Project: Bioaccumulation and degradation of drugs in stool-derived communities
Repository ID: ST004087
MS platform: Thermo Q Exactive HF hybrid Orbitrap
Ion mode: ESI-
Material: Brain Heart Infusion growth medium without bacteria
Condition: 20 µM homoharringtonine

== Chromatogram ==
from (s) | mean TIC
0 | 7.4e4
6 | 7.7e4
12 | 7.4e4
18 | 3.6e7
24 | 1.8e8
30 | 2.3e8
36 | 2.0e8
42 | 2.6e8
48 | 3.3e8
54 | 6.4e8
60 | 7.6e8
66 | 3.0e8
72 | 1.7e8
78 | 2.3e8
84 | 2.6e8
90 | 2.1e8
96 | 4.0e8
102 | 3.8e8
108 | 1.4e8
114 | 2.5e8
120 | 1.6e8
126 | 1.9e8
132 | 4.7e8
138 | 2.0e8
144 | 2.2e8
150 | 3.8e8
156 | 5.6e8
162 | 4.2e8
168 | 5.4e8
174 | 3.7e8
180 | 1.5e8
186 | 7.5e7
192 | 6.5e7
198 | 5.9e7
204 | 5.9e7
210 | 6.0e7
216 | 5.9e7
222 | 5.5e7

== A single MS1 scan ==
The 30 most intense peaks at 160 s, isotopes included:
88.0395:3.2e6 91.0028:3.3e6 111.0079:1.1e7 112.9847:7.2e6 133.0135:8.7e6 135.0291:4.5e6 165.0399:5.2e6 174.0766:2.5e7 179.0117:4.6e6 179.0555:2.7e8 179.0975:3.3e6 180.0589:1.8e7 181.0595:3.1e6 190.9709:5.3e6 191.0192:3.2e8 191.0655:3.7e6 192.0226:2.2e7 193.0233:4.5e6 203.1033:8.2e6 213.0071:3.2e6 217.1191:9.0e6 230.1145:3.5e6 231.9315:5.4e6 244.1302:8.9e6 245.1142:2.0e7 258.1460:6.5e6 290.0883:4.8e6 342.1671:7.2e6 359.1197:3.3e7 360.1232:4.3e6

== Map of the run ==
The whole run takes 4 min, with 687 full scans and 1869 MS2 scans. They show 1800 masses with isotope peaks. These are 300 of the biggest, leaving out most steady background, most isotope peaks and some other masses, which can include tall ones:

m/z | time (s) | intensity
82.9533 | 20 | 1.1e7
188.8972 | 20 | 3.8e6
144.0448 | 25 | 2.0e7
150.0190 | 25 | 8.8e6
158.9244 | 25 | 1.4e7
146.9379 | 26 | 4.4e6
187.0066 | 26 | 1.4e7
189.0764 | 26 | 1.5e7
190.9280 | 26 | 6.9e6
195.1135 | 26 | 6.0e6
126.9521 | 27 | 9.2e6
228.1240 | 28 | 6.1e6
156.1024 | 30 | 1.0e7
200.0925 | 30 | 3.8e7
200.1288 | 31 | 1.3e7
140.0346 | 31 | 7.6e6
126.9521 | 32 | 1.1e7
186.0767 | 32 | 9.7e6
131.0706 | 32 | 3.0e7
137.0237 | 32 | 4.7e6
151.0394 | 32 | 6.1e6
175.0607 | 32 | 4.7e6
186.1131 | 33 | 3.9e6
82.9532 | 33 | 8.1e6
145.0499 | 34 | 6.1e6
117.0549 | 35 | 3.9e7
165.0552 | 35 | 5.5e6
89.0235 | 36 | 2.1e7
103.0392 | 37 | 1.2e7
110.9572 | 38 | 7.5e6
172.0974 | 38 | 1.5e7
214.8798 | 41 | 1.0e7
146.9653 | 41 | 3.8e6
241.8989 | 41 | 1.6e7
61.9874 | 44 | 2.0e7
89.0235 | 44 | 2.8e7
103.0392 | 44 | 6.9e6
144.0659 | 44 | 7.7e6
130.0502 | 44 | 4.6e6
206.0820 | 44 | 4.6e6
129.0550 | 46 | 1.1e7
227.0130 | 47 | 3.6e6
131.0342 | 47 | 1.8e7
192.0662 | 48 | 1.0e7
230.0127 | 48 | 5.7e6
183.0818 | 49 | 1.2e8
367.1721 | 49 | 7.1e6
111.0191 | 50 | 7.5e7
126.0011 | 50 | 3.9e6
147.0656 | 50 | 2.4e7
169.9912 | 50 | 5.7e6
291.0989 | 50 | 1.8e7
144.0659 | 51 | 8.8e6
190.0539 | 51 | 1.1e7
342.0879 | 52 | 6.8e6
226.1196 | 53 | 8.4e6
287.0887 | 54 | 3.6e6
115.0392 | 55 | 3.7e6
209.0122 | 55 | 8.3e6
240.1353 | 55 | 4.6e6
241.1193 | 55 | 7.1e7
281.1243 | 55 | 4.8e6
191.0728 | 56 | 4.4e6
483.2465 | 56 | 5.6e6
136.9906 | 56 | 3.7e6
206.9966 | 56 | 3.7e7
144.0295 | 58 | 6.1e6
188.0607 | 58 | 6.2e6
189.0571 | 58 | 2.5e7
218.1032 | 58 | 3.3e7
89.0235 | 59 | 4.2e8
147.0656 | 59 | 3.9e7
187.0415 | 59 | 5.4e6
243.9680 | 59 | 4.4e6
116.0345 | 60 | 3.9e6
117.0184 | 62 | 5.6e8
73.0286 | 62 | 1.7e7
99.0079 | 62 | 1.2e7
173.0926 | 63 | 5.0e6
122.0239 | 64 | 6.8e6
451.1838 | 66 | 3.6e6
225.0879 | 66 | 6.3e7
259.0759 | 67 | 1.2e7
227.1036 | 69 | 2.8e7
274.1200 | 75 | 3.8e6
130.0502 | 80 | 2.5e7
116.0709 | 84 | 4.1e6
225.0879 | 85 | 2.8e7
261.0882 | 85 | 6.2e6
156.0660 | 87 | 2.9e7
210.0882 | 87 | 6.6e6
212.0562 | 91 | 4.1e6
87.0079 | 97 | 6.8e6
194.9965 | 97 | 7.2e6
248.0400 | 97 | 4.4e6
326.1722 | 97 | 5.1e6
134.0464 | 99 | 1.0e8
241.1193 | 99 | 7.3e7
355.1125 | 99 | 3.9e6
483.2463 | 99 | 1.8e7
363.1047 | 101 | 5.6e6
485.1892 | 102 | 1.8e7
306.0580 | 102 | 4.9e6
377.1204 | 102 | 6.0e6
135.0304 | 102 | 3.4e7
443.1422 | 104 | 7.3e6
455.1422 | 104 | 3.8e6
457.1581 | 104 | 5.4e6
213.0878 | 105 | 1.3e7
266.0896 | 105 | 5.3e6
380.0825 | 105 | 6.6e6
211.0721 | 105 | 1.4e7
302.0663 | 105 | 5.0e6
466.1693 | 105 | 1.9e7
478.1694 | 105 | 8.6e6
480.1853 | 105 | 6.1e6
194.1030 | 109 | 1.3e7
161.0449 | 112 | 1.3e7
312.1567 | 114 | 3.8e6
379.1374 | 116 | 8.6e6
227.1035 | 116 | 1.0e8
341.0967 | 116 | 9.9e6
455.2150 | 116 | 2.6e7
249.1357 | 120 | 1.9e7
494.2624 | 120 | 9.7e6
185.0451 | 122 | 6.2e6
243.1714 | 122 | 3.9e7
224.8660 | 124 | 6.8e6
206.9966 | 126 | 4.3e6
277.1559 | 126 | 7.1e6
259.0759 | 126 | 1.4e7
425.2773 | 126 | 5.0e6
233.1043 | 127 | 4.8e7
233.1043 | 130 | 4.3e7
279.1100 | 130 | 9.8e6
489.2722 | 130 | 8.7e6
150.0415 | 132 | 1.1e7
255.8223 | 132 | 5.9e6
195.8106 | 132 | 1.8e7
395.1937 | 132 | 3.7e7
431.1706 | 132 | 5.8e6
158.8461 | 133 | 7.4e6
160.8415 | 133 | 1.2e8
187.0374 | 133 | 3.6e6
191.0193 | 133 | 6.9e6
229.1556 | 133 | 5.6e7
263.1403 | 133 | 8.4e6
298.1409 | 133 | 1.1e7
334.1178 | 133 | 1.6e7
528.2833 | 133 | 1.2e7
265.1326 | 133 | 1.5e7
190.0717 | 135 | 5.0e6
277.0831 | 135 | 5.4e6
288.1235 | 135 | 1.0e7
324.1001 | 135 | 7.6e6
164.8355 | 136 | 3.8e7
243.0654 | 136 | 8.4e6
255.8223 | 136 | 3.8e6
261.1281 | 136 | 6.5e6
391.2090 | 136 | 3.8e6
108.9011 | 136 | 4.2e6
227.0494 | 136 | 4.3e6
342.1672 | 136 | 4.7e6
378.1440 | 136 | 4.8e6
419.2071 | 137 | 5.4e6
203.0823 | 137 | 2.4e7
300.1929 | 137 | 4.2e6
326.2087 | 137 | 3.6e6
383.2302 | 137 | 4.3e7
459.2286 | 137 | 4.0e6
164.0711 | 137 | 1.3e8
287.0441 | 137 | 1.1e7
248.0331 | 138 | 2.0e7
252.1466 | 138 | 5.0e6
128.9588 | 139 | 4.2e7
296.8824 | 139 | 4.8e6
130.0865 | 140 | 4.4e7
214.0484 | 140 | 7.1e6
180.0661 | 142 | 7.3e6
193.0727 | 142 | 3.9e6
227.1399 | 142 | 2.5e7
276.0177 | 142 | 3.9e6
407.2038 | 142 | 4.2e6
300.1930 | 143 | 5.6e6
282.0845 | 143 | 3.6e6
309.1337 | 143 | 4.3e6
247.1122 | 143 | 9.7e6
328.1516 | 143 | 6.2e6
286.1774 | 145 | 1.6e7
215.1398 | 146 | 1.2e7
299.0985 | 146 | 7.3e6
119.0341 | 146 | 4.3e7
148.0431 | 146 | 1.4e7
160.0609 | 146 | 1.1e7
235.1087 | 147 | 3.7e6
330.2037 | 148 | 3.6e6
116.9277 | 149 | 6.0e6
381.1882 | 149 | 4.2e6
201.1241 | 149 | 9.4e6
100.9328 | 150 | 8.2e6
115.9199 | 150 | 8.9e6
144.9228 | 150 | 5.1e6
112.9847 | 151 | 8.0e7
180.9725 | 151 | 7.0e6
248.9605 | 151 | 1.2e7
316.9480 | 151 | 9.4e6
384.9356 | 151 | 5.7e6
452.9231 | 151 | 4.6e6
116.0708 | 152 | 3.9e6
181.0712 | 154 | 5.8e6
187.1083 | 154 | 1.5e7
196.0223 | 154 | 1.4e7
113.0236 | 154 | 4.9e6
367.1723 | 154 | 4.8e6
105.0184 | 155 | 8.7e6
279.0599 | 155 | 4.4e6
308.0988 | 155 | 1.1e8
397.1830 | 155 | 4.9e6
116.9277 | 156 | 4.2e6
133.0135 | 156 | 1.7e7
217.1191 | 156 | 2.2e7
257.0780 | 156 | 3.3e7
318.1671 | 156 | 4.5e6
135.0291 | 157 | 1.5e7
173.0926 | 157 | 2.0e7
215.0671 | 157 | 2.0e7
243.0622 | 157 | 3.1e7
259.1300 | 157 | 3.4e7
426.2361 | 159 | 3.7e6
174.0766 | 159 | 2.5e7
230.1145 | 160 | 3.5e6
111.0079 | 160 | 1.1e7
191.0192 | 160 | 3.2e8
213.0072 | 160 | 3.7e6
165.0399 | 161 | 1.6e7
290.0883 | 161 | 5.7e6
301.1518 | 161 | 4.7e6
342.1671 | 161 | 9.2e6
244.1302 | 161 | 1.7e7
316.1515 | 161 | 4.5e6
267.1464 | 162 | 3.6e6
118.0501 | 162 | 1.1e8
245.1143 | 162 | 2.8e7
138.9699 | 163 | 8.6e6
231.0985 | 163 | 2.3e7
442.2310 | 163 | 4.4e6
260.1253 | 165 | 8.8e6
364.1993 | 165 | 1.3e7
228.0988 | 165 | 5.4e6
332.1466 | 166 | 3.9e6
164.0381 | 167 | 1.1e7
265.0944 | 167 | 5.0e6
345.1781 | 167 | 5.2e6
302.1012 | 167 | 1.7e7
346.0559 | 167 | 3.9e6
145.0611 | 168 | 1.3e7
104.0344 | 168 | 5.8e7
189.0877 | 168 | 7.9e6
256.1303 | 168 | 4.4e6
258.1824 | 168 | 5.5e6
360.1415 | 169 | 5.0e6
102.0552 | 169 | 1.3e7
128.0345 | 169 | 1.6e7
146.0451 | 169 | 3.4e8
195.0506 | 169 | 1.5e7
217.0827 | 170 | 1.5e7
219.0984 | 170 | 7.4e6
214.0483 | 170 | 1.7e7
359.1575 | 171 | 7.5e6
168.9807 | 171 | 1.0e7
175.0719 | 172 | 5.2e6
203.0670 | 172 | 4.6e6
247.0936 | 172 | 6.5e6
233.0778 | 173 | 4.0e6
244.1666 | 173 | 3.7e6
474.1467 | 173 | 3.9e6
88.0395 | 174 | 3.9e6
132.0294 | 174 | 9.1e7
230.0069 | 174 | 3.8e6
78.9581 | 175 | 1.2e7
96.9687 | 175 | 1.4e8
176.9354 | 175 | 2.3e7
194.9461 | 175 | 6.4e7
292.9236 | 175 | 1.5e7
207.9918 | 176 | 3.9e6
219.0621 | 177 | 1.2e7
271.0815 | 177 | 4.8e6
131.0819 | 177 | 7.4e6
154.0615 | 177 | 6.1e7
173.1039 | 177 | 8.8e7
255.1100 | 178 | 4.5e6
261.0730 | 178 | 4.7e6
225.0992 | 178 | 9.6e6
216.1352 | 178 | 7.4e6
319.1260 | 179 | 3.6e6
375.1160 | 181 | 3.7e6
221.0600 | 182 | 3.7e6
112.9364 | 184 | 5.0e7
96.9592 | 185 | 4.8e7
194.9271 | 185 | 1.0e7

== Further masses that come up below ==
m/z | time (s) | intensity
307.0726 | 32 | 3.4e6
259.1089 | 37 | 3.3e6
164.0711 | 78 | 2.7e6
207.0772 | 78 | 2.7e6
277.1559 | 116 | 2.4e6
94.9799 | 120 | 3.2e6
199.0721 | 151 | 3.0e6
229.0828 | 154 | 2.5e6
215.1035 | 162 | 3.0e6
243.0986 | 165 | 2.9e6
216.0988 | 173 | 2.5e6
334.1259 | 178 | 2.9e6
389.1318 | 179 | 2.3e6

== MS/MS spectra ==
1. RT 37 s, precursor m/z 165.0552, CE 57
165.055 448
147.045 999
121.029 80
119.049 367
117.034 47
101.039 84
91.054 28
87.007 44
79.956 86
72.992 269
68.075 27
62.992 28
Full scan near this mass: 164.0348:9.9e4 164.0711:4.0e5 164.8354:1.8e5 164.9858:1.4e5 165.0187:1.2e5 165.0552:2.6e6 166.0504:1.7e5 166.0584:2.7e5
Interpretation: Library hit: 3-phenyllactic acid; C9H10O3; [M-H]-; O=C(O)C(O)Cc1ccccc1.
Assigned peaks: 165.055: C9H9O3- precursor | 147.045: C9H7O2- (H2O lost) | 119.049: C8H7O- (CH2O2 lost) | 117.034: C8H5O- (CH4O2 lost) | 101.039: C8H5- (CH2O2 + H2O lost) | 91.054: C7H7- (piece *Cc1ccccc1) | 72.992: C2HO3- (C7H8 lost)

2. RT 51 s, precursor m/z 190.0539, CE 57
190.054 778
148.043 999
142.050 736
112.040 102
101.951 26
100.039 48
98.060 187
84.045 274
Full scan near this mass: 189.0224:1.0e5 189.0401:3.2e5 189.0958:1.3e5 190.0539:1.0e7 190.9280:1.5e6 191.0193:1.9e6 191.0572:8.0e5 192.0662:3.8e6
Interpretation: Putatively N-acetyl-dl-methionine (C7H13NO3S, [M-H]-): CSCCC(N=C(C)O)C(=O)O.
Assigned peaks: 190.054: C7H12NO3S- precursor | 148.043: C5H10NO2S- (C2H2O lost) | 142.050: C6H8NO3- (CH4S lost) | 112.040: C5H6NO2- (C2H6OS lost) | 100.039: C4H6NO2- (C3H6OS lost) | 98.060: C5H8NO- (C2H4O2S lost) | 84.045: C4H6NO- (C3H6O2S lost)

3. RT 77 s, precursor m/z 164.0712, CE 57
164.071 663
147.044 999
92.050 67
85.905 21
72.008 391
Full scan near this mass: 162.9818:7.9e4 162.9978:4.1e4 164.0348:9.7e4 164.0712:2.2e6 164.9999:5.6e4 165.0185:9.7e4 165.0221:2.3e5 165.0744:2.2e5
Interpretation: Phenylalanine, NC(Cc1ccccc1)C(=O)O; C9H11NO2, [M-H]-. No standard was run.
Candidates for C9H11NO2 [M-H]-, with the chance of each: 0.93 Phenylalanine, NC(Cc1ccccc1)C(=O)O | 0.07 something else
Assigned peaks: 164.071: C9H10NO2- precursor | 147.044: C9H7O2- (NH3 lost) | 92.050: C6H6N- (C3H4O2 lost) | 72.008: C2H2NO2- (C7H8 lost)

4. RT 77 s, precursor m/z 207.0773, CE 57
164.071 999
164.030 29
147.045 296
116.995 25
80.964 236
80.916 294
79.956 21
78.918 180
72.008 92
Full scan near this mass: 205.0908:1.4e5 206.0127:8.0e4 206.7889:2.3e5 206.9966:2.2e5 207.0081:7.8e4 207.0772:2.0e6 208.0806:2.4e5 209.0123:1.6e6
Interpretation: Likely N-carbamoylphenylalanine, NC(=O)NC(Cc1ccccc1)C(=O)O (C10H12N2O3, [M-H]-).
Candidates for C10H12N2O3 [M-H]-, with the chance of each: 0.77 N-carbamoylphenylalanine, NC(=O)NC(Cc1ccccc1)C(=O)O | 0.23 something else
Assigned peaks: 164.071: C9H10NO2- (HNCO lost) | 147.045: C9H7O2- (piece *C(Cc1ccccc1)C(=O)O) | 72.008: C2H2NO2- (C8H9NO lost)

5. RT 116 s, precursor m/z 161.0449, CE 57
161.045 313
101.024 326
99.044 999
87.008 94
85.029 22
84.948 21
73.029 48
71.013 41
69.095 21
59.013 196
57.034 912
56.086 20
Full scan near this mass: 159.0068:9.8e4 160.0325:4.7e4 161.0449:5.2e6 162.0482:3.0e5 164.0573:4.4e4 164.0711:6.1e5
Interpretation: Putatively Meglutol (C6H10O5, [M-H]-): C(C(=O)O)C(C)(O)CC(=O)O A positional isomer or stereoisomer could give the same spectrum.
Assigned peaks: 161.045: C6H9O5- precursor | 101.024: C4H5O3- (piece *C(C)(O)CC(=O)O) | 99.044: C5H7O2- (CH2O3 lost) | 73.029: C3H5O2- (C3H4O3 lost) | 59.013: C2H3O2- acetate or sugar cross-ring ion | 57.034: C3H5O- (C3H4O4 lost)

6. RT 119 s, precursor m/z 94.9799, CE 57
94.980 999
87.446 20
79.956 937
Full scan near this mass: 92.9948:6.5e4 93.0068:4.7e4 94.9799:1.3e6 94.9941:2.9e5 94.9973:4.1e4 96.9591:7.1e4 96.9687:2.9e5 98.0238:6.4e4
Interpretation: Likely Methanesulfonic acid, CS(=O)(=O)O (CH4O3S, [M-H]-). This scan alone may not settle the call.
Candidates for CH4O3S [M-H]-, with the chance of each: 0.75 Methanesulfonic acid, CS(=O)(=O)O | 0.25 something else

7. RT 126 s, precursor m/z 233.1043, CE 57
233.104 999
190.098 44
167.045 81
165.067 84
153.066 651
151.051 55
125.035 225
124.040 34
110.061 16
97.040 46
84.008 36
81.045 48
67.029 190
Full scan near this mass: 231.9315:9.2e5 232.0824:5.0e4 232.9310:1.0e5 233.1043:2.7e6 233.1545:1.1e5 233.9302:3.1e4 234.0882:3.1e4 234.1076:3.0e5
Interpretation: C11H14N4O2, [M-H]-: Cyclo(his-pro) or an isomer (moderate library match). O=C1NC(Cc2cnc[nH]2)C(=O)N2CCCC12.
Assigned peaks: 233.104: C11H13N4O2- precursor | 190.098: C10H12N3O- (HNCO lost) | 165.067: C8H9N2O2- (C3H4N2 lost) | 153.066: C7H9N2O2- (C4H4N2 lost) | 151.051: C7H7N2O2- (C4H6N2 lost) | 125.035: C5H5N2O2- (C6H8N2 lost) | 124.040: C6H6NO2- (C5H7N3 lost) | 97.040: C4H5N2O- (C7H8N2O lost) | 84.008: C3H2NO2- (C8H11N3 lost) | 81.045: C4H5N2- (C7H8N2O2 lost) | 67.029: C3H3N2- (C8H10N2O2 lost)

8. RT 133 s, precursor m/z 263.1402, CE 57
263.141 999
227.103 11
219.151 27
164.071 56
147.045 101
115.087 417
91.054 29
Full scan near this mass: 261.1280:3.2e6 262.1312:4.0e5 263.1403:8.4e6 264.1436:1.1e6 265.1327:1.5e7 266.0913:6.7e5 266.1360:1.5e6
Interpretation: Neutral formula C14H20N2O3 ([M-H]-); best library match Valylphenylalanine, SMILES CC(C)C(N)C(=O)NC(Cc1ccccc1)C(=O)O. Regioisomers cannot be ruled out by MS2.
Assigned peaks: 263.141: C14H19N2O3- precursor | 219.151: C13H19N2O- (CO2 lost) | 164.071: C9H10NO2- (piece *NC(Cc1ccccc1)C(=O)O) | 147.045: C9H7O2- (piece *C(Cc1ccccc1)C(=O)O) | 115.087: C5H11N2O- (piece *NC(=O)C(N)C(C)C) | 91.054: C7H7- (piece *Cc1ccccc1)

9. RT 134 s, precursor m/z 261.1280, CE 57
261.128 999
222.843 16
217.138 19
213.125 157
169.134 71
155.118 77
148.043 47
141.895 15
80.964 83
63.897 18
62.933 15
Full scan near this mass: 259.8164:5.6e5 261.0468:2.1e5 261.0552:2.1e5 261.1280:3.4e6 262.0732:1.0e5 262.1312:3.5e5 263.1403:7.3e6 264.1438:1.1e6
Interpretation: [M-H]- of C11H22N2O3S; a weak lead is Leu-met, CSCCC(NC(=O)C(N)CC(C)C)C(=O)O or something close to it. Likely class: Carboxylic acids and derivatives.
Candidates for C11H22N2O3S [M-H]-, with the chance of each: 0.18 H-Ile-Met-OH, CCC(C)C(N)C(=O)NC(CCSC)C(=O)O | 0.18 Leu-met, CSCCC(NC(=O)C(N)CC(C)C)C(=O)O | 0.64 something else
Assigned peaks: 261.128: C11H21N2O3S- precursor | 217.138: C10H21N2OS- (CO2 lost) | 213.125: C10H17N2O3- (CH4S lost) | 169.134: C9H17N2O- (C2H4O2S lost) | 155.118: C8H15N2O- (C3H6O2S lost) | 148.043: C5H10NO2S- (C6H11NO lost) | 80.964: HO3S- (C11H20N2 lost)

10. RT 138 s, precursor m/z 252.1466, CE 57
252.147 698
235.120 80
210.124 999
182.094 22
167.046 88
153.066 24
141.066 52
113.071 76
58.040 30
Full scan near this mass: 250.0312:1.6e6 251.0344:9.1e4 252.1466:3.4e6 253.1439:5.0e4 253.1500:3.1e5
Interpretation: [M-H]- of C11H19N5O2; a weak lead is Verpacamide A, NC(N)=NCCCC1NC(=O)C2CCCN2C1=O or something close to it. Likely class: Carboxylic acids and derivatives.
Assigned peaks: 252.147: C11H18N5O2- precursor | 235.120: C11H15N4O2- (NH3 lost) | 210.124: C10H16N3O2- (CH2N2 lost) | 141.066: C6H9N2O2- (C5H9N3 lost) | 113.071: C5H9N2O- (C6H9N3O lost)

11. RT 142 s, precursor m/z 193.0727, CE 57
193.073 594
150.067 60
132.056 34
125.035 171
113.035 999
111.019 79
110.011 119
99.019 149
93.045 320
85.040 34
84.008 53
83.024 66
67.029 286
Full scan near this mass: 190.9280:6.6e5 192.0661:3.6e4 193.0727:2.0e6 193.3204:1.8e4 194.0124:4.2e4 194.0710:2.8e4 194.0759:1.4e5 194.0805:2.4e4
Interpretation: [M-H]- of C8H10N4O2; a weak lead is Cyclo(-Gly-His), O=C1CNC(=O)C(Cc2cnc[nH]2)N1 or something close to it. Likely class: Carboxylic acids and derivatives.
Assigned peaks: 193.073: C8H9N4O2- precursor | 150.067: C7H8N3O- (HNCO lost) | 125.035: C5H5N2O2- (C3H4N2 lost) | 113.035: C4H5N2O2- (C4H4N2 lost) | 111.019: C4H3N2O2- (C4H6N2 lost) | 99.019: C3H3N2O2- (C5H6N2 lost) | 93.045: C5H5N2- (C3H4N2O2 lost) | 84.008: C3H2NO2- (C5H7N3 lost) | 83.024: C3H3N2O- (C5H6N2O lost) | 67.029: C3H3N2- (C5H6N2O2 lost)

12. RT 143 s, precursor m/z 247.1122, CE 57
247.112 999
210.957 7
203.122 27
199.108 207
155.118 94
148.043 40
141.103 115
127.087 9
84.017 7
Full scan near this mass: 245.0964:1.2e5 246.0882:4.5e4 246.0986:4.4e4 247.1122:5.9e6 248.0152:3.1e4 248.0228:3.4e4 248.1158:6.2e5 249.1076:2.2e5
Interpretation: Likely CSCCC(NC(=O)C(N)C(C)C)C(=O)O or a close isomer (C10H20N2O3S, [M-H]-).
Assigned peaks: 247.112: C10H19N2O3S- precursor | 203.122: C9H19N2OS- (CO2 lost) | 199.108: C9H15N2O3- (CH4S lost) | 155.118: C8H15N2O- (C2H4O2S lost) | 148.043: C5H10NO2S- (C5H9NO lost) | 141.103: C7H13N2O- (C3H6O2S lost) | 127.087: C6H11N2O- (C4H8O2S lost)

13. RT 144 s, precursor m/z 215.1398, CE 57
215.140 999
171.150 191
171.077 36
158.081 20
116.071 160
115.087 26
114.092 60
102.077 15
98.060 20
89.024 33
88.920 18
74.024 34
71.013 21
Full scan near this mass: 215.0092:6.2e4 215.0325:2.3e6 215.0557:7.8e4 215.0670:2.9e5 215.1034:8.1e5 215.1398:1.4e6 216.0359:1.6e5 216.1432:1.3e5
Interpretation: [M-H]- of C10H20N2O3; a weak lead is Valylvaline, CC(C)C(N)C(=O)NC(C(=O)O)C(C)C or something close to it. The spectrum may be mixed.
Assigned peaks: 215.140: C10H19N2O3- precursor | 171.150: C9H19N2O- (CO2 lost) | 171.077: C7H11N2O3- (C3H8 lost) | 158.081: C7H12NO3- (C3H7N lost) | 116.071: C5H10NO2- (C5H9NO lost) | 115.087: C5H11N2O- (C5H8O2 lost) | 114.092: C6H12NO- (C4H7NO2 lost) | 98.060: C5H8NO- (C5H11NO2 lost) | 89.024: C3H5O3- (C7H14N2 lost) | 74.024: C2H4NO2- (C8H15NO lost) | 71.013: C3H3O2- (C7H16N2O lost)

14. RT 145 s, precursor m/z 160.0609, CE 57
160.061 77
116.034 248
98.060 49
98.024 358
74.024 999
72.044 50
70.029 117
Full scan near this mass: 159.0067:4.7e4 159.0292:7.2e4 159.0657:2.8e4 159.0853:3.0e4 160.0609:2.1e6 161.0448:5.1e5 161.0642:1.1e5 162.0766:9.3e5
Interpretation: Level 2: C6H11NO4 | [M-H]- | CC(=O)NC(C(=O)O)C(C)O.
Assigned peaks: 160.061: C6H10NO4- precursor | 116.034: C4H6NO3- (C2H4O lost) | 98.024: C4H4NO2- (C2H6O2 lost) | 74.024: C2H4NO2- glycinate | 72.044: C3H6NO- (C3H4O3 lost) | 70.029: C3H4NO- (C3H6O3 lost)

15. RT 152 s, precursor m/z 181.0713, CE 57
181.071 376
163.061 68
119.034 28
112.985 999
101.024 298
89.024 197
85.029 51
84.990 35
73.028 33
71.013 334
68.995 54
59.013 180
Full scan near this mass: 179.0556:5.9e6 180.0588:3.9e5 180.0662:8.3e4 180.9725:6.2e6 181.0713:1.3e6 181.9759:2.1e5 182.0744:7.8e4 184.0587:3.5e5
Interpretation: Likely Mannitol, OCC(O)C(O)C(O)C(O)CO or a close isomer (C6H14O6, [M-H]-). The spectrum may be mixed.
Assigned peaks: 181.071: C6H13O6- precursor | 163.061: C6H11O5- (H2O lost) | 101.024: C4H5O3- | 89.024: C3H5O3- (C3H8O3 lost) | 85.029: C4H5O2- | 71.013: C3H3O2- | 59.013: C2H3O2- (C4H10O4 lost)

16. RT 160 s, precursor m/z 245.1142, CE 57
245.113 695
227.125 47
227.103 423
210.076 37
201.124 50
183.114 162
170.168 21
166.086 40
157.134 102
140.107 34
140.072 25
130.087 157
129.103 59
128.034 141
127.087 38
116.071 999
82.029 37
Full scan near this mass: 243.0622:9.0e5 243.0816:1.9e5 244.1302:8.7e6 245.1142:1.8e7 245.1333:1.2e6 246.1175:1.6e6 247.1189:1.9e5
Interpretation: [M-H]- of C10H18N2O5. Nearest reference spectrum Val-Glu, C(C)(C)C(N)C(=O)NC(CCC(=O)O)C(=O)O; the fit is partial, so an isomer is as likely.
Assigned peaks: 245.113: C10H17N2O5- precursor | 227.103: C10H15N2O4- (H2O lost) | 201.124: C9H17N2O3- (CO2 lost) | 183.114: C9H15N2O2- (CH2O3 lost) | 157.134: C8H17N2O- (C2O4 lost) | 128.034: C5H6NO3- (C5H11NO2 lost) | 116.071: C5H10NO2- (C5H7NO3 lost)

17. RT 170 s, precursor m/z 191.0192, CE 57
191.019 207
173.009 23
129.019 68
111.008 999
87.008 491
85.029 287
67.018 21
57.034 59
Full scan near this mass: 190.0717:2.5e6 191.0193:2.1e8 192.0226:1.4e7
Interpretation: Level 2: Citric acid | C6H8O7 | [M-H]- | O=C(O)CC(O)(CC(=O)O)C(=O)O.
Assigned peaks: 191.019: C6H7O7- precursor | 173.009: C6H5O6- (H2O lost) | 129.019: C5H5O4- (CH2O3 lost) | 111.008: C5H3O3- (CH4O4 lost) | 87.008: C3H3O3- (C3H4O4 lost) | 85.029: C4H5O2- (C2H2O5 lost) | 57.034: C3H5O- (C3H2O6 lost)

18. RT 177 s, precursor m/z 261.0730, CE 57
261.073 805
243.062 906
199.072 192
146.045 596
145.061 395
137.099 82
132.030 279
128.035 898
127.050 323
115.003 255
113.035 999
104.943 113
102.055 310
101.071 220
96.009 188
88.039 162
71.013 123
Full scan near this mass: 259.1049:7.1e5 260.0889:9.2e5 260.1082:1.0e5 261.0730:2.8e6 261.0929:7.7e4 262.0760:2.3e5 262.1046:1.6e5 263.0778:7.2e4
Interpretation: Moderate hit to Asp-Glu, OC(=O)C(CCC(=O)O)NC(=O)C(N)CC(=O)O; C9H14N2O7 as [M-H]-. The formula is firmer than the structure.
Assigned peaks: 261.073: C9H13N2O7- precursor | 243.062: C9H11N2O6- (H2O lost) | 199.072: C8H11N2O4- (CH2O3 lost) | 146.045: C5H8NO4- (C4H5NO3 lost) | 128.035: C5H6NO3- (C4H7NO4 lost) | 113.035: C4H5N2O2- (C5H8O5 lost) | 102.055: C4H8NO2- (C5H5NO5 lost) | 96.009: C4H2NO2- (C5H11NO5 lost)

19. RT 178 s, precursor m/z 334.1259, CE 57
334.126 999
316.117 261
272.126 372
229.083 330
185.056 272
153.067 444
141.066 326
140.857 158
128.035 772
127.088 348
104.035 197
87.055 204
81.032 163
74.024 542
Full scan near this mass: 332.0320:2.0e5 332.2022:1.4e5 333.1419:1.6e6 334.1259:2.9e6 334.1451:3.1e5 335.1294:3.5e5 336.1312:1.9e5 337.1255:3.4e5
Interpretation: [M-H]- of C12H21N3O8; a weak lead is Thr-Glu-Ser, CC(O)C(N)C(=O)NC(CCC(=O)O)C(=O)NC(CO)C(=O)O or something close to it. Likely class: Polypeptides.
Assigned peaks: 334.126: C12H20N3O8- precursor | 272.126: C11H18N3O5- (CH2O3 lost) | 229.083: C9H13N2O5- (C3H7NO3 lost) | 185.056: C7H9N2O4- (C5H11NO4 lost) | 153.067: C7H9N2O2- (C5H11NO6 lost) | 141.066: C6H9N2O2- (C6H11NO6 lost) | 128.035: C5H6NO3- | 127.088: C6H11N2O- | 104.035: C3H6NO3- | 87.055: C3H7N2O- | 74.024: C2H4NO2-

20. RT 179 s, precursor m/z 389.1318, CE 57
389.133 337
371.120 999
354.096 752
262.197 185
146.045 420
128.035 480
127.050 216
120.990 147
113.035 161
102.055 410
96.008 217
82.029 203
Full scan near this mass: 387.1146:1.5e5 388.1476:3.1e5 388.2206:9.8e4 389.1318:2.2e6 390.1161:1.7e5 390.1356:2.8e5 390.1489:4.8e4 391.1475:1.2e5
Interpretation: [M-H]- of C14H22N4O9; a weak lead is Asp-Gln-Glu, NC(=O)CCC(NC(=O)C(N)CC(=O)O)C(=O)NC(CCC(=O)O)C(=O)O or something close to it.
Assigned peaks: 389.133: C14H21N4O9- precursor | 371.120: C14H19N4O8- (H2O lost) | 146.045: C5H8NO4- | 128.035: C5H6NO3- | 127.050: C5H7N2O2- | 113.035: C4H5N2O2- | 102.055: C4H8NO2- | 96.008: C4H2NO2- | 82.029: C4H4NO-

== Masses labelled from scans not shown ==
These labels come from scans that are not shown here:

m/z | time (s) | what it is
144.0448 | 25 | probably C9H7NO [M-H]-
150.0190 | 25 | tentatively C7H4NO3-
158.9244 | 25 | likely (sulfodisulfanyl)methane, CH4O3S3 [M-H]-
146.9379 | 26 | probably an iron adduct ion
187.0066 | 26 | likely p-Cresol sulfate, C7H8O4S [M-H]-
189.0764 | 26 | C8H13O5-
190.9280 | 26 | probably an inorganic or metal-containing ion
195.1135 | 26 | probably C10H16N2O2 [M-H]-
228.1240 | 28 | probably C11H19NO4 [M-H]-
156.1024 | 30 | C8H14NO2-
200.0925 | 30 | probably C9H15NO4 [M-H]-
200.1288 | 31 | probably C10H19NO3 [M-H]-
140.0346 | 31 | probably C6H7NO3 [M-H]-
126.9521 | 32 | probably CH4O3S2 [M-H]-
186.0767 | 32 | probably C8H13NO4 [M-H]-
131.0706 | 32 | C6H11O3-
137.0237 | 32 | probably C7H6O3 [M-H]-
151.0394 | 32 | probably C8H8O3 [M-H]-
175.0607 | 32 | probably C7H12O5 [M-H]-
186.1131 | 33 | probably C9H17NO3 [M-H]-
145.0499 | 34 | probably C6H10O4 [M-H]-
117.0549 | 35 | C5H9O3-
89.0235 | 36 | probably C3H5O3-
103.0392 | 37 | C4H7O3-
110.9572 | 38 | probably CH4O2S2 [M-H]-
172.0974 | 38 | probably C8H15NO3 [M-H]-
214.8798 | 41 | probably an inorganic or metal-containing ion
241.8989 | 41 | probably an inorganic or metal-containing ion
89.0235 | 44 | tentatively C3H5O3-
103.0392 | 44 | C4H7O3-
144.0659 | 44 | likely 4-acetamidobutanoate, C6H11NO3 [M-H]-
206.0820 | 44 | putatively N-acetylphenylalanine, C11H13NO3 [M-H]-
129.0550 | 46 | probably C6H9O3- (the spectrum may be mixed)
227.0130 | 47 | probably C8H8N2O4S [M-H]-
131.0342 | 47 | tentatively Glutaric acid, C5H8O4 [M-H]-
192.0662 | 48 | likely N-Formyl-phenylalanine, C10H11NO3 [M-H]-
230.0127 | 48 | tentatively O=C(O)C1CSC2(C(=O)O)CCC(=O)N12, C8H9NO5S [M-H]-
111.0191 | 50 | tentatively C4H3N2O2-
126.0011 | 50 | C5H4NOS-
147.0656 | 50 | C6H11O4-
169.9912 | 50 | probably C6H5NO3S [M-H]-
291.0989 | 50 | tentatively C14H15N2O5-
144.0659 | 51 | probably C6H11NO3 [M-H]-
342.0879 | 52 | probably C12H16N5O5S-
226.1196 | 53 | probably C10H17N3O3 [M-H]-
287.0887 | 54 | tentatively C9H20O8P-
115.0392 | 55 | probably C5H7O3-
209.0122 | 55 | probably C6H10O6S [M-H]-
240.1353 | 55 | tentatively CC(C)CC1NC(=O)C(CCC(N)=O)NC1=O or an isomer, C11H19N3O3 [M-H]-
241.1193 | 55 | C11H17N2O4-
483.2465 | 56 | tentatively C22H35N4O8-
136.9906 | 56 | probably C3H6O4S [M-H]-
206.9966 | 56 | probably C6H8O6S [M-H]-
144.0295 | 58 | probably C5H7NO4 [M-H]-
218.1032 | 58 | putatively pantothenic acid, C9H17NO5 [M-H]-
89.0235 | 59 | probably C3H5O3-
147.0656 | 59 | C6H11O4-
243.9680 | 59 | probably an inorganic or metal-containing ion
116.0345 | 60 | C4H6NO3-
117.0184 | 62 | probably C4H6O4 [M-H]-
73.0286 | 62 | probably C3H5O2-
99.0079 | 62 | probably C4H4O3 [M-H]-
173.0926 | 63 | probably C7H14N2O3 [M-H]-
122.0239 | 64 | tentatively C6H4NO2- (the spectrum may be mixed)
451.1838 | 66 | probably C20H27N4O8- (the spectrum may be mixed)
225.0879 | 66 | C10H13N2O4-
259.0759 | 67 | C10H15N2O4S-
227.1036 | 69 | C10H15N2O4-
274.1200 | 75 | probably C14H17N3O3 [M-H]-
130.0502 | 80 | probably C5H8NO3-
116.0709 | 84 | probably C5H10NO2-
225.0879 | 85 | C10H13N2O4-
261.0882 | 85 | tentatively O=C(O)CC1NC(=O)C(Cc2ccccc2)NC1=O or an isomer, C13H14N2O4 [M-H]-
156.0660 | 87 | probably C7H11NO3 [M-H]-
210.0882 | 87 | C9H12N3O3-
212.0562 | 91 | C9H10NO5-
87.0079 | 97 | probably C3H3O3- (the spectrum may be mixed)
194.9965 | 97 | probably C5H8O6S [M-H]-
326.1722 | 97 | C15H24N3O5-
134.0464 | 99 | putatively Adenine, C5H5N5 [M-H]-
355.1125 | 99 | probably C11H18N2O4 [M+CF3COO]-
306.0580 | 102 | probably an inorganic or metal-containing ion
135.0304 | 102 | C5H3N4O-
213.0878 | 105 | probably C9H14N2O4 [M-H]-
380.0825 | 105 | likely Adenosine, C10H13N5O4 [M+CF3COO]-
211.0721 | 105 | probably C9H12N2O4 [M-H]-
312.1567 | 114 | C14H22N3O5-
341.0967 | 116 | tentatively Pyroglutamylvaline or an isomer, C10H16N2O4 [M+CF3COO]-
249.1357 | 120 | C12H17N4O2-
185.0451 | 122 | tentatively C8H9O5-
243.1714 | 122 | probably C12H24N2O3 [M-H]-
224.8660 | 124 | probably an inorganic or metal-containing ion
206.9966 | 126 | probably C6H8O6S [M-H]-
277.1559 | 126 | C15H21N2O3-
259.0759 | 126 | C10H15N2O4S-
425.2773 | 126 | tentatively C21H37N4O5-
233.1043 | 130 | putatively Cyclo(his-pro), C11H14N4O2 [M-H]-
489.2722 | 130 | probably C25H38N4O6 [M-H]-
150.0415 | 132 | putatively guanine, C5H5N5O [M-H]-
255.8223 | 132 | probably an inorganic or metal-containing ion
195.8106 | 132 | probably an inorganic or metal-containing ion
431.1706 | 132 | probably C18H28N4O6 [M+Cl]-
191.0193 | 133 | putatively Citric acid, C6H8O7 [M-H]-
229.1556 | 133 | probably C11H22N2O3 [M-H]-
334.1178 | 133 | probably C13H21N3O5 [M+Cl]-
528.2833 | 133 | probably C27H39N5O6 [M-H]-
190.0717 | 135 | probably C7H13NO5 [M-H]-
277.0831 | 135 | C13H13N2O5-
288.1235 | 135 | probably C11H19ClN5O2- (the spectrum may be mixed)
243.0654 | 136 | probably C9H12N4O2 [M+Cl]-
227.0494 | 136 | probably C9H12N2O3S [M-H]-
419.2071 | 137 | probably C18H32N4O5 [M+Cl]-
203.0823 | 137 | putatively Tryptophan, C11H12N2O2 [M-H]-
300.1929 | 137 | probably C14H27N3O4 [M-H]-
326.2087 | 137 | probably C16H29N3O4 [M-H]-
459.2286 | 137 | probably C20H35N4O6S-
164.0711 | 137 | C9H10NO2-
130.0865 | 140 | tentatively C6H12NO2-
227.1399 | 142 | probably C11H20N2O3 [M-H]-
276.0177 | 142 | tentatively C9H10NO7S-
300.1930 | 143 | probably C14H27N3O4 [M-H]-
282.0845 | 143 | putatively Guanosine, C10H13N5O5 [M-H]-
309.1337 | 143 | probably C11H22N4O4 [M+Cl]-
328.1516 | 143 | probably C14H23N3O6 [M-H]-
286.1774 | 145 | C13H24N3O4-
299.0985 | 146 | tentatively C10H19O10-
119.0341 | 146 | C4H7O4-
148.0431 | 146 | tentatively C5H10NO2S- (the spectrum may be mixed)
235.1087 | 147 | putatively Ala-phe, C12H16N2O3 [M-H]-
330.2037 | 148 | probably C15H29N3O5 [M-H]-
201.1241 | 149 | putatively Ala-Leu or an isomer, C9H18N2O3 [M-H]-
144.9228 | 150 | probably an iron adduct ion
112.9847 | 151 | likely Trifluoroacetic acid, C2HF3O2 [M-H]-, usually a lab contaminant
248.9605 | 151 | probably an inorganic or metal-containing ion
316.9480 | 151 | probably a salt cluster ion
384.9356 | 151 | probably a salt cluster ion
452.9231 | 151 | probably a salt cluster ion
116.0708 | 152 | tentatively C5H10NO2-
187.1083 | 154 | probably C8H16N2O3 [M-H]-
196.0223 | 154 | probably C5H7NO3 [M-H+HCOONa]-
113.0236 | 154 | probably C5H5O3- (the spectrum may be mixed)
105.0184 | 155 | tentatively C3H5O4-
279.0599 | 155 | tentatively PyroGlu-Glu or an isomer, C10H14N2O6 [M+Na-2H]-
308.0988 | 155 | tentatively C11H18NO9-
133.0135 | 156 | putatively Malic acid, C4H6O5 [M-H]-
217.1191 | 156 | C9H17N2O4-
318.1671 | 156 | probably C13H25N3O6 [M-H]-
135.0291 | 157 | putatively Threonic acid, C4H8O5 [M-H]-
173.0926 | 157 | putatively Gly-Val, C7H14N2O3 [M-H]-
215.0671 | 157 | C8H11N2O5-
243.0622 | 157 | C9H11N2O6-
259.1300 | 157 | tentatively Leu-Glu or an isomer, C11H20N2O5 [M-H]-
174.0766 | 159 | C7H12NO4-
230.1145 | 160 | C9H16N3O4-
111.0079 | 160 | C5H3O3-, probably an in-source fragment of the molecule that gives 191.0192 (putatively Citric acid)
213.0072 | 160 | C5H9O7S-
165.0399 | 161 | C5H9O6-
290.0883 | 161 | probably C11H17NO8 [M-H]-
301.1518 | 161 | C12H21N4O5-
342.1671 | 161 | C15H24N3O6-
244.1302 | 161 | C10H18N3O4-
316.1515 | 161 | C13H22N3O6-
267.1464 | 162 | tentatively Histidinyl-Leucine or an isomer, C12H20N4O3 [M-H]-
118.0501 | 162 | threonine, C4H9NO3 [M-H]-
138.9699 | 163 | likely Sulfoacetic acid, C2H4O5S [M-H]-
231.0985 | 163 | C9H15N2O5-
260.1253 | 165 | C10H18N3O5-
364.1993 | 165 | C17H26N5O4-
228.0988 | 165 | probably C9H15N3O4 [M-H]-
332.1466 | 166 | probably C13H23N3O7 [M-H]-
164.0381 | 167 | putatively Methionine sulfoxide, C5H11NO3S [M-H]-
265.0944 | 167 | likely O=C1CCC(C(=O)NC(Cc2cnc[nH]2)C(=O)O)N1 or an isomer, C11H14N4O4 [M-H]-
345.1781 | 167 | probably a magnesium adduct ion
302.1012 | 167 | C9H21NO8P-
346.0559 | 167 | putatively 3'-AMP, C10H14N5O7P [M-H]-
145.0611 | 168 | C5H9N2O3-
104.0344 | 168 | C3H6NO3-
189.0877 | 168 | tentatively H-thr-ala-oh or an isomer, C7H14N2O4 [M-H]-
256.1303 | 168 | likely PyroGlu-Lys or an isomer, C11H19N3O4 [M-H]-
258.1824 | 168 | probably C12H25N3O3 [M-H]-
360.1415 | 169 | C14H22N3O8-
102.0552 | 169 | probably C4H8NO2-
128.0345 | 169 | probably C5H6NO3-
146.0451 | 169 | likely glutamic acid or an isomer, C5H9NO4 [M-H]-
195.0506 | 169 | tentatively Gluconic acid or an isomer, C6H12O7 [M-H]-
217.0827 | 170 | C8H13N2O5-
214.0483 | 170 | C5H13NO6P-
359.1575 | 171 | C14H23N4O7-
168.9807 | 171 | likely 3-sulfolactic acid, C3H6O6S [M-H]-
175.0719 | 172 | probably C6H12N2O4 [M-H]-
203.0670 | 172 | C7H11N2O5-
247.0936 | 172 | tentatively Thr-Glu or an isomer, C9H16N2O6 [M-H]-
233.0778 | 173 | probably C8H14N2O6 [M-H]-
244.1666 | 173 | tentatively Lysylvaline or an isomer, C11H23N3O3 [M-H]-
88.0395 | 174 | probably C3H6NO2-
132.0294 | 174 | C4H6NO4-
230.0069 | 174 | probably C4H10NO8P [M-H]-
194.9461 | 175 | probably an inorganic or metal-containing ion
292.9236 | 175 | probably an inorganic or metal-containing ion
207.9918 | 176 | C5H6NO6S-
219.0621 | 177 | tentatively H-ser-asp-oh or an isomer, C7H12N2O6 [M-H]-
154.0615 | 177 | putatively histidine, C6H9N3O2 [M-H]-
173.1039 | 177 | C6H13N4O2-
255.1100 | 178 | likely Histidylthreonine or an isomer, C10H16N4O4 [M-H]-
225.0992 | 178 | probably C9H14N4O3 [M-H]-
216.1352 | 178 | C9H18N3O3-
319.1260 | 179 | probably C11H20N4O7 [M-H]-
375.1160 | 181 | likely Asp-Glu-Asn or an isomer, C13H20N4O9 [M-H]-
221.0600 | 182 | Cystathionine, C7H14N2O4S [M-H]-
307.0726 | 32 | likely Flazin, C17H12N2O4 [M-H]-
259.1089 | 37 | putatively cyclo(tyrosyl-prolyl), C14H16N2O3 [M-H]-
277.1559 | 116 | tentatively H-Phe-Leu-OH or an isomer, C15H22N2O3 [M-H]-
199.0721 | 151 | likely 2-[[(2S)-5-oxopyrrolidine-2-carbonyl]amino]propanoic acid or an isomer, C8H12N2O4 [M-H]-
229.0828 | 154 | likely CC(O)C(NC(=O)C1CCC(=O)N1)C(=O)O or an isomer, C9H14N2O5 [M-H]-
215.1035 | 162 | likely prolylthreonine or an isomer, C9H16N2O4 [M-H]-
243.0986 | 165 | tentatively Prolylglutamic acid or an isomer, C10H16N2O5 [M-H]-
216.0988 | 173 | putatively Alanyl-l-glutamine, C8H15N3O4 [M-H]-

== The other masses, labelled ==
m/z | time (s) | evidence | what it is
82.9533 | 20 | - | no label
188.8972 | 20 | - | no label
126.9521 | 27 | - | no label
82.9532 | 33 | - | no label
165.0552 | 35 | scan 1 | putatively 3-phenyllactic acid, C9H10O3 [M-H]-
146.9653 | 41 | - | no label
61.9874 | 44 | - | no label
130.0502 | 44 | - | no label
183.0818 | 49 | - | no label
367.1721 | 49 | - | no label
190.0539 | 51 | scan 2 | putatively N-acetyl-dl-methionine, C7H13NO3S [M-H]-
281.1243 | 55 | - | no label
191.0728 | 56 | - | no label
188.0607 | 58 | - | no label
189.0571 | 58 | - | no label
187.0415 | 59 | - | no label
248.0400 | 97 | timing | probably [M+CF3COO]- of the molecule that gives 134.0464 (putatively Adenine)
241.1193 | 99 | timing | probably [M-H]- of the molecule that gives 355.1125 (C11H18N2O4)
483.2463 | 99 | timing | probably [2M-H]- of the molecule that gives 355.1125 (C11H18N2O4)
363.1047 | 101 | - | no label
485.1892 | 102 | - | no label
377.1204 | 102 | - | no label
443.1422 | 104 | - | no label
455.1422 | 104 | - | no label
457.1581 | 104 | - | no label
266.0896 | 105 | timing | probably [M-H]- of the molecule that gives 380.0825 (likely Adenosine)
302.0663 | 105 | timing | probably [M+Cl]- of the molecule that gives 380.0825 (likely Adenosine)
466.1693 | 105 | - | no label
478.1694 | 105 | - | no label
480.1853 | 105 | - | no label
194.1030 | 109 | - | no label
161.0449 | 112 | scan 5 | putatively Meglutol, C6H10O5 [M-H]-
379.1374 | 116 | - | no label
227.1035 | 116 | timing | probably [M-H]- of the molecule that gives 341.0967 (tentatively Pyroglutamylvaline or an isomer)
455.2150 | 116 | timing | probably [2M-H]- of the molecule that gives 341.0967 (tentatively Pyroglutamylvaline or an isomer)
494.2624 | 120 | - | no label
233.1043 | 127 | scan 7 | tentatively Cyclo(his-pro) or an isomer, C11H14N4O2 [M-H]-
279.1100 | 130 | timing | probably [M+HCOO]- of the molecule that gives 233.1043 (putatively Cyclo(his-pro))
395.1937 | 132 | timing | probably [M-H]- of the molecule that gives 431.1706 (C18H28N4O6)
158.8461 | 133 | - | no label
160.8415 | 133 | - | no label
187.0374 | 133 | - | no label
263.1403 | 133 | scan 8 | putatively Valylphenylalanine, C14H20N2O3 [M-H]-
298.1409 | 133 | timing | probably [M-H]- of the molecule that gives 334.1178 (C13H21N3O5)
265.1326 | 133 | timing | probably [M+Cl]- of the molecule that gives 229.1556 (C11H22N2O3)
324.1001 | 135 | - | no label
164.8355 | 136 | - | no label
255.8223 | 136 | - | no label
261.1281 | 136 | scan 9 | tentatively Leu-met or an isomer, C11H22N2O3S [M-H]-
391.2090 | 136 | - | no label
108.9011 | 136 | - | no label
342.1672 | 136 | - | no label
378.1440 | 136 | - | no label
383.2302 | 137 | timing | probably [M-H]- of the molecule that gives 419.2071 (C18H32N4O5)
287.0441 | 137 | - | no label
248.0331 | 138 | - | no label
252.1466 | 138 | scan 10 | tentatively Verpacamide A or an isomer, C11H19N5O2 [M-H]-
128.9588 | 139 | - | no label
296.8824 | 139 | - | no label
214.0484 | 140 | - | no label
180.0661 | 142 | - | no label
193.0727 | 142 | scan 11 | tentatively Cyclo(-Gly-His) or an isomer, C8H10N4O2 [M-H]-
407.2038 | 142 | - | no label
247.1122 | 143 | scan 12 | likely CSCCC(NC(=O)C(N)C(C)C)C(=O)O or an isomer, C10H20N2O3S [M-H]-
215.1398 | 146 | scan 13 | tentatively Valylvaline or an isomer, C10H20N2O3 [M-H]- (the spectrum may be mixed)
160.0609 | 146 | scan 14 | putatively CC(=O)NC(C(=O)O)C(C)O, C6H11NO4 [M-H]-
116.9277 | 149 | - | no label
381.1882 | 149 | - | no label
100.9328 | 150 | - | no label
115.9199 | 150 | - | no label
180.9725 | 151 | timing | probably [M-H+HCOONa]- of the molecule that gives 112.9847 (likely Trifluoroacetic acid), usually a lab contaminant
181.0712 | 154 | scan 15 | likely Mannitol or an isomer, C6H14O6 [M-H]- (the spectrum may be mixed)
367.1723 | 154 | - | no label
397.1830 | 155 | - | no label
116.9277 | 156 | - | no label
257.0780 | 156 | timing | probably [M-H]- of the molecule that gives 279.0599 (tentatively PyroGlu-Glu or an isomer)
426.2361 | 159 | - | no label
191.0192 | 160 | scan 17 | putatively Citric acid, C6H8O7 [M-H]-
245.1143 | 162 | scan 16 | tentatively Val-Glu or an isomer, C10H18N2O5 [M-H]-
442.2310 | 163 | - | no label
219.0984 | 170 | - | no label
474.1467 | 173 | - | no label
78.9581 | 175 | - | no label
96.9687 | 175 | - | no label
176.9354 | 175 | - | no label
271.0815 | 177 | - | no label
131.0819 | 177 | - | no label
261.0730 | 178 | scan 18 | tentatively Asp-Glu or an isomer, C9H14N2O7 [M-H]-
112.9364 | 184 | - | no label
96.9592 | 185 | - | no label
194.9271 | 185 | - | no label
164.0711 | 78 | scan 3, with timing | Phenylalanine, C9H11NO2 [M-H]-, though it may just be an in-source fragment of the molecule that gives 207.0772 (likely N-carbamoylphenylalanine)
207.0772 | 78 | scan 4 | likely N-carbamoylphenylalanine, C10H12N2O3 [M-H]-
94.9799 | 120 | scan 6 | likely Methanesulfonic acid, CH4O3S [M-H]-, usually a lab contaminant
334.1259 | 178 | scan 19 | tentatively Thr-Glu-Ser or an isomer, C12H21N3O8 [M-H]-
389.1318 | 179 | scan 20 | tentatively Asp-Gln-Glu or an isomer, C14H22N4O9 [M-H]-

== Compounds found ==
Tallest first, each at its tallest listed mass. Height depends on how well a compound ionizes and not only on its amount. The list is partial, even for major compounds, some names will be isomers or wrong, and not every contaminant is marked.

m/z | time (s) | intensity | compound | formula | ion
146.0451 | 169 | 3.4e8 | likely glutamic acid or an isomer | C5H9NO4 | [M-H]-
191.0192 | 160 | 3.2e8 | putatively Citric acid | C6H8O7 | [M-H]-
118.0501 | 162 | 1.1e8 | threonine | C4H9NO3 | [M-H]-
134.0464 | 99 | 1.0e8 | putatively Adenine | C5H5N5 | [M-H]-
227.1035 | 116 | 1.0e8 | tentatively Pyroglutamylvaline or an isomer | C10H16N2O4 | probably [M-H]-
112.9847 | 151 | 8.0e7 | likely Trifluoroacetic acid, usually a lab contaminant | C2HF3O2 | [M-H]-
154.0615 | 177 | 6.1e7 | putatively histidine | C6H9N3O2 | [M-H]-
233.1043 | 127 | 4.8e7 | tentatively Cyclo(his-pro) or an isomer | C11H14N4O2 | [M-H]-
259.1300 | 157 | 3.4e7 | tentatively Leu-Glu or an isomer | C11H20N2O5 | [M-H]-
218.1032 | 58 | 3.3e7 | putatively pantothenic acid | C9H17NO5 | [M-H]-
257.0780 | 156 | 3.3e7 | tentatively PyroGlu-Glu or an isomer | C10H14N2O6 | probably [M-H]-
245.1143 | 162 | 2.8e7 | tentatively Val-Glu or an isomer | C10H18N2O5 | [M-H]-
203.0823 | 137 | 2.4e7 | putatively Tryptophan | C11H12N2O2 | [M-H]-
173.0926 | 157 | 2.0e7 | putatively Gly-Val | C7H14N2O3 | [M-H]-
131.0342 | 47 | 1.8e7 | tentatively Glutaric acid | C5H8O4 | [M-H]-
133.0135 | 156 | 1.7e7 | putatively Malic acid | C4H6O5 | [M-H]-
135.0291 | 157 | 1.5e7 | putatively Threonic acid | C4H8O5 | [M-H]-
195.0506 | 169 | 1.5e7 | tentatively Gluconic acid or an isomer | C6H12O7 | [M-H]-
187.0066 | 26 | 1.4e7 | likely p-Cresol sulfate | C7H8O4S | [M-H]-
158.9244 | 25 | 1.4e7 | likely (sulfodisulfanyl)methane | CH4O3S3 | [M-H]-
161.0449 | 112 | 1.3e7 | putatively Meglutol | C6H10O5 | [M-H]-
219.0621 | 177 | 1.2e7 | tentatively H-ser-asp-oh or an isomer | C7H12N2O6 | [M-H]-
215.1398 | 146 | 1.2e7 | tentatively Valylvaline or an isomer (the spectrum may be mixed) | C10H20N2O3 | [M-H]-
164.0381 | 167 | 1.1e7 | putatively Methionine sulfoxide | C5H11NO3S | [M-H]-
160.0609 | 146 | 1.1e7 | putatively CC(=O)NC(C(=O)O)C(C)O | C6H11NO4 | [M-H]-
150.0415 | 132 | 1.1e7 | putatively guanine | C5H5N5O | [M-H]-
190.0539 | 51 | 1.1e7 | putatively N-acetyl-dl-methionine | C7H13NO3S | [M-H]-
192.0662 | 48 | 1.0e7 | likely N-Formyl-phenylalanine | C10H11NO3 | [M-H]-
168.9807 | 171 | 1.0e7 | likely 3-sulfolactic acid | C3H6O6S | [M-H]-
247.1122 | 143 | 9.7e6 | likely CSCCC(NC(=O)C(N)C(C)C)C(=O)O or an isomer | C10H20N2O3S | [M-H]-
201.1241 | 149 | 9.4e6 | putatively Ala-Leu or an isomer | C9H18N2O3 | [M-H]-
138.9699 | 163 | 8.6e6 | likely Sulfoacetic acid | C2H4O5S | [M-H]-
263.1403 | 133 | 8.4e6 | putatively Valylphenylalanine | C14H20N2O3 | [M-H]-
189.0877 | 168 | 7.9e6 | tentatively H-thr-ala-oh or an isomer | C7H14N2O4 | [M-H]-
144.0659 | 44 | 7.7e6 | likely 4-acetamidobutanoate | C6H11NO3 | [M-H]-
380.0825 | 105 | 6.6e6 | likely Adenosine | C10H13N5O4 | [M+CF3COO]-
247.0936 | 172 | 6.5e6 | tentatively Thr-Glu or an isomer | C9H16N2O6 | [M-H]-
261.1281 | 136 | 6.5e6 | tentatively Leu-met or an isomer | C11H22N2O3S | [M-H]-
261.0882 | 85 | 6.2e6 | tentatively O=C(O)CC1NC(=O)C(Cc2ccccc2)NC1=O or an isomer | C13H14N2O4 | [M-H]-
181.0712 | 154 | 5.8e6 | likely Mannitol or an isomer (the spectrum may be mixed) | C6H14O6 | [M-H]-
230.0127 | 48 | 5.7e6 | tentatively O=C(O)C1CSC2(C(=O)O)CCC(=O)N12 | C8H9NO5S | [M-H]-
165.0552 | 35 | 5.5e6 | putatively 3-phenyllactic acid | C9H10O3 | [M-H]-
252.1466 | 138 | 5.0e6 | tentatively Verpacamide A or an isomer | C11H19N5O2 | [M-H]-
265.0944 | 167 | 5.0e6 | likely O=C1CCC(C(=O)NC(Cc2cnc[nH]2)C(=O)O)N1 or an isomer | C11H14N4O4 | [M-H]-
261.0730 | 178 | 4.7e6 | tentatively Asp-Glu or an isomer | C9H14N2O7 | [M-H]-
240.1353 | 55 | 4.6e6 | tentatively CC(C)CC1NC(=O)C(CCC(N)=O)NC1=O or an isomer | C11H19N3O3 | [M-H]-
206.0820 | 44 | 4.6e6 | putatively N-acetylphenylalanine | C11H13NO3 | [M-H]-
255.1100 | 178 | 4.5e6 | likely Histidylthreonine or an isomer | C10H16N4O4 | [M-H]-
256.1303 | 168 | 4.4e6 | likely PyroGlu-Lys or an isomer | C11H19N3O4 | [M-H]-
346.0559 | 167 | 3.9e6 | putatively 3'-AMP | C10H14N5O7P | [M-H]-
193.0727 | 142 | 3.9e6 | tentatively Cyclo(-Gly-His) or an isomer | C8H10N4O2 | [M-H]-
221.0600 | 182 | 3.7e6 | Cystathionine | C7H14N2O4S | [M-H]-
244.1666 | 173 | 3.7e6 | tentatively Lysylvaline or an isomer | C11H23N3O3 | [M-H]-
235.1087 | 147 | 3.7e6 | putatively Ala-phe | C12H16N2O3 | [M-H]-
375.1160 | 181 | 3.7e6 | likely Asp-Glu-Asn or an isomer | C13H20N4O9 | [M-H]-
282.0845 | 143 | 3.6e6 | putatively Guanosine | C10H13N5O5 | [M-H]-
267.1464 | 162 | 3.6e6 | tentatively Histidinyl-Leucine or an isomer | C12H20N4O3 | [M-H]-
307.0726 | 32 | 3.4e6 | likely Flazin | C17H12N2O4 | [M-H]-
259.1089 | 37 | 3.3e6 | putatively cyclo(tyrosyl-prolyl) | C14H16N2O3 | [M-H]-
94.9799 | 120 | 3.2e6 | likely Methanesulfonic acid, usually a lab contaminant | CH4O3S | [M-H]-
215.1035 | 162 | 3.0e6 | likely prolylthreonine or an isomer | C9H16N2O4 | [M-H]-
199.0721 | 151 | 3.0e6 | likely 2-[[(2S)-5-oxopyrrolidine-2-carbonyl]amino]propanoic acid or an isomer | C8H12N2O4 | [M-H]-
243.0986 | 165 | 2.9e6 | tentatively Prolylglutamic acid or an isomer | C10H16N2O5 | [M-H]-
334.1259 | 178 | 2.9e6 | tentatively Thr-Glu-Ser or an isomer | C12H21N3O8 | [M-H]-
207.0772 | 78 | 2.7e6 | likely N-carbamoylphenylalanine | C10H12N2O3 | [M-H]-
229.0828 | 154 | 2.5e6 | likely CC(O)C(NC(=O)C1CCC(=O)N1)C(=O)O or an isomer | C9H14N2O5 | [M-H]-
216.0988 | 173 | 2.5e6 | putatively Alanyl-l-glutamine | C8H15N3O4 | [M-H]-
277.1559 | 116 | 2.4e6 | tentatively H-Phe-Leu-OH or an isomer | C15H22N2O3 | [M-H]-
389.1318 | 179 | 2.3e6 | tentatively Asp-Gln-Glu or an isomer | C14H22N4O9 | [M-H]-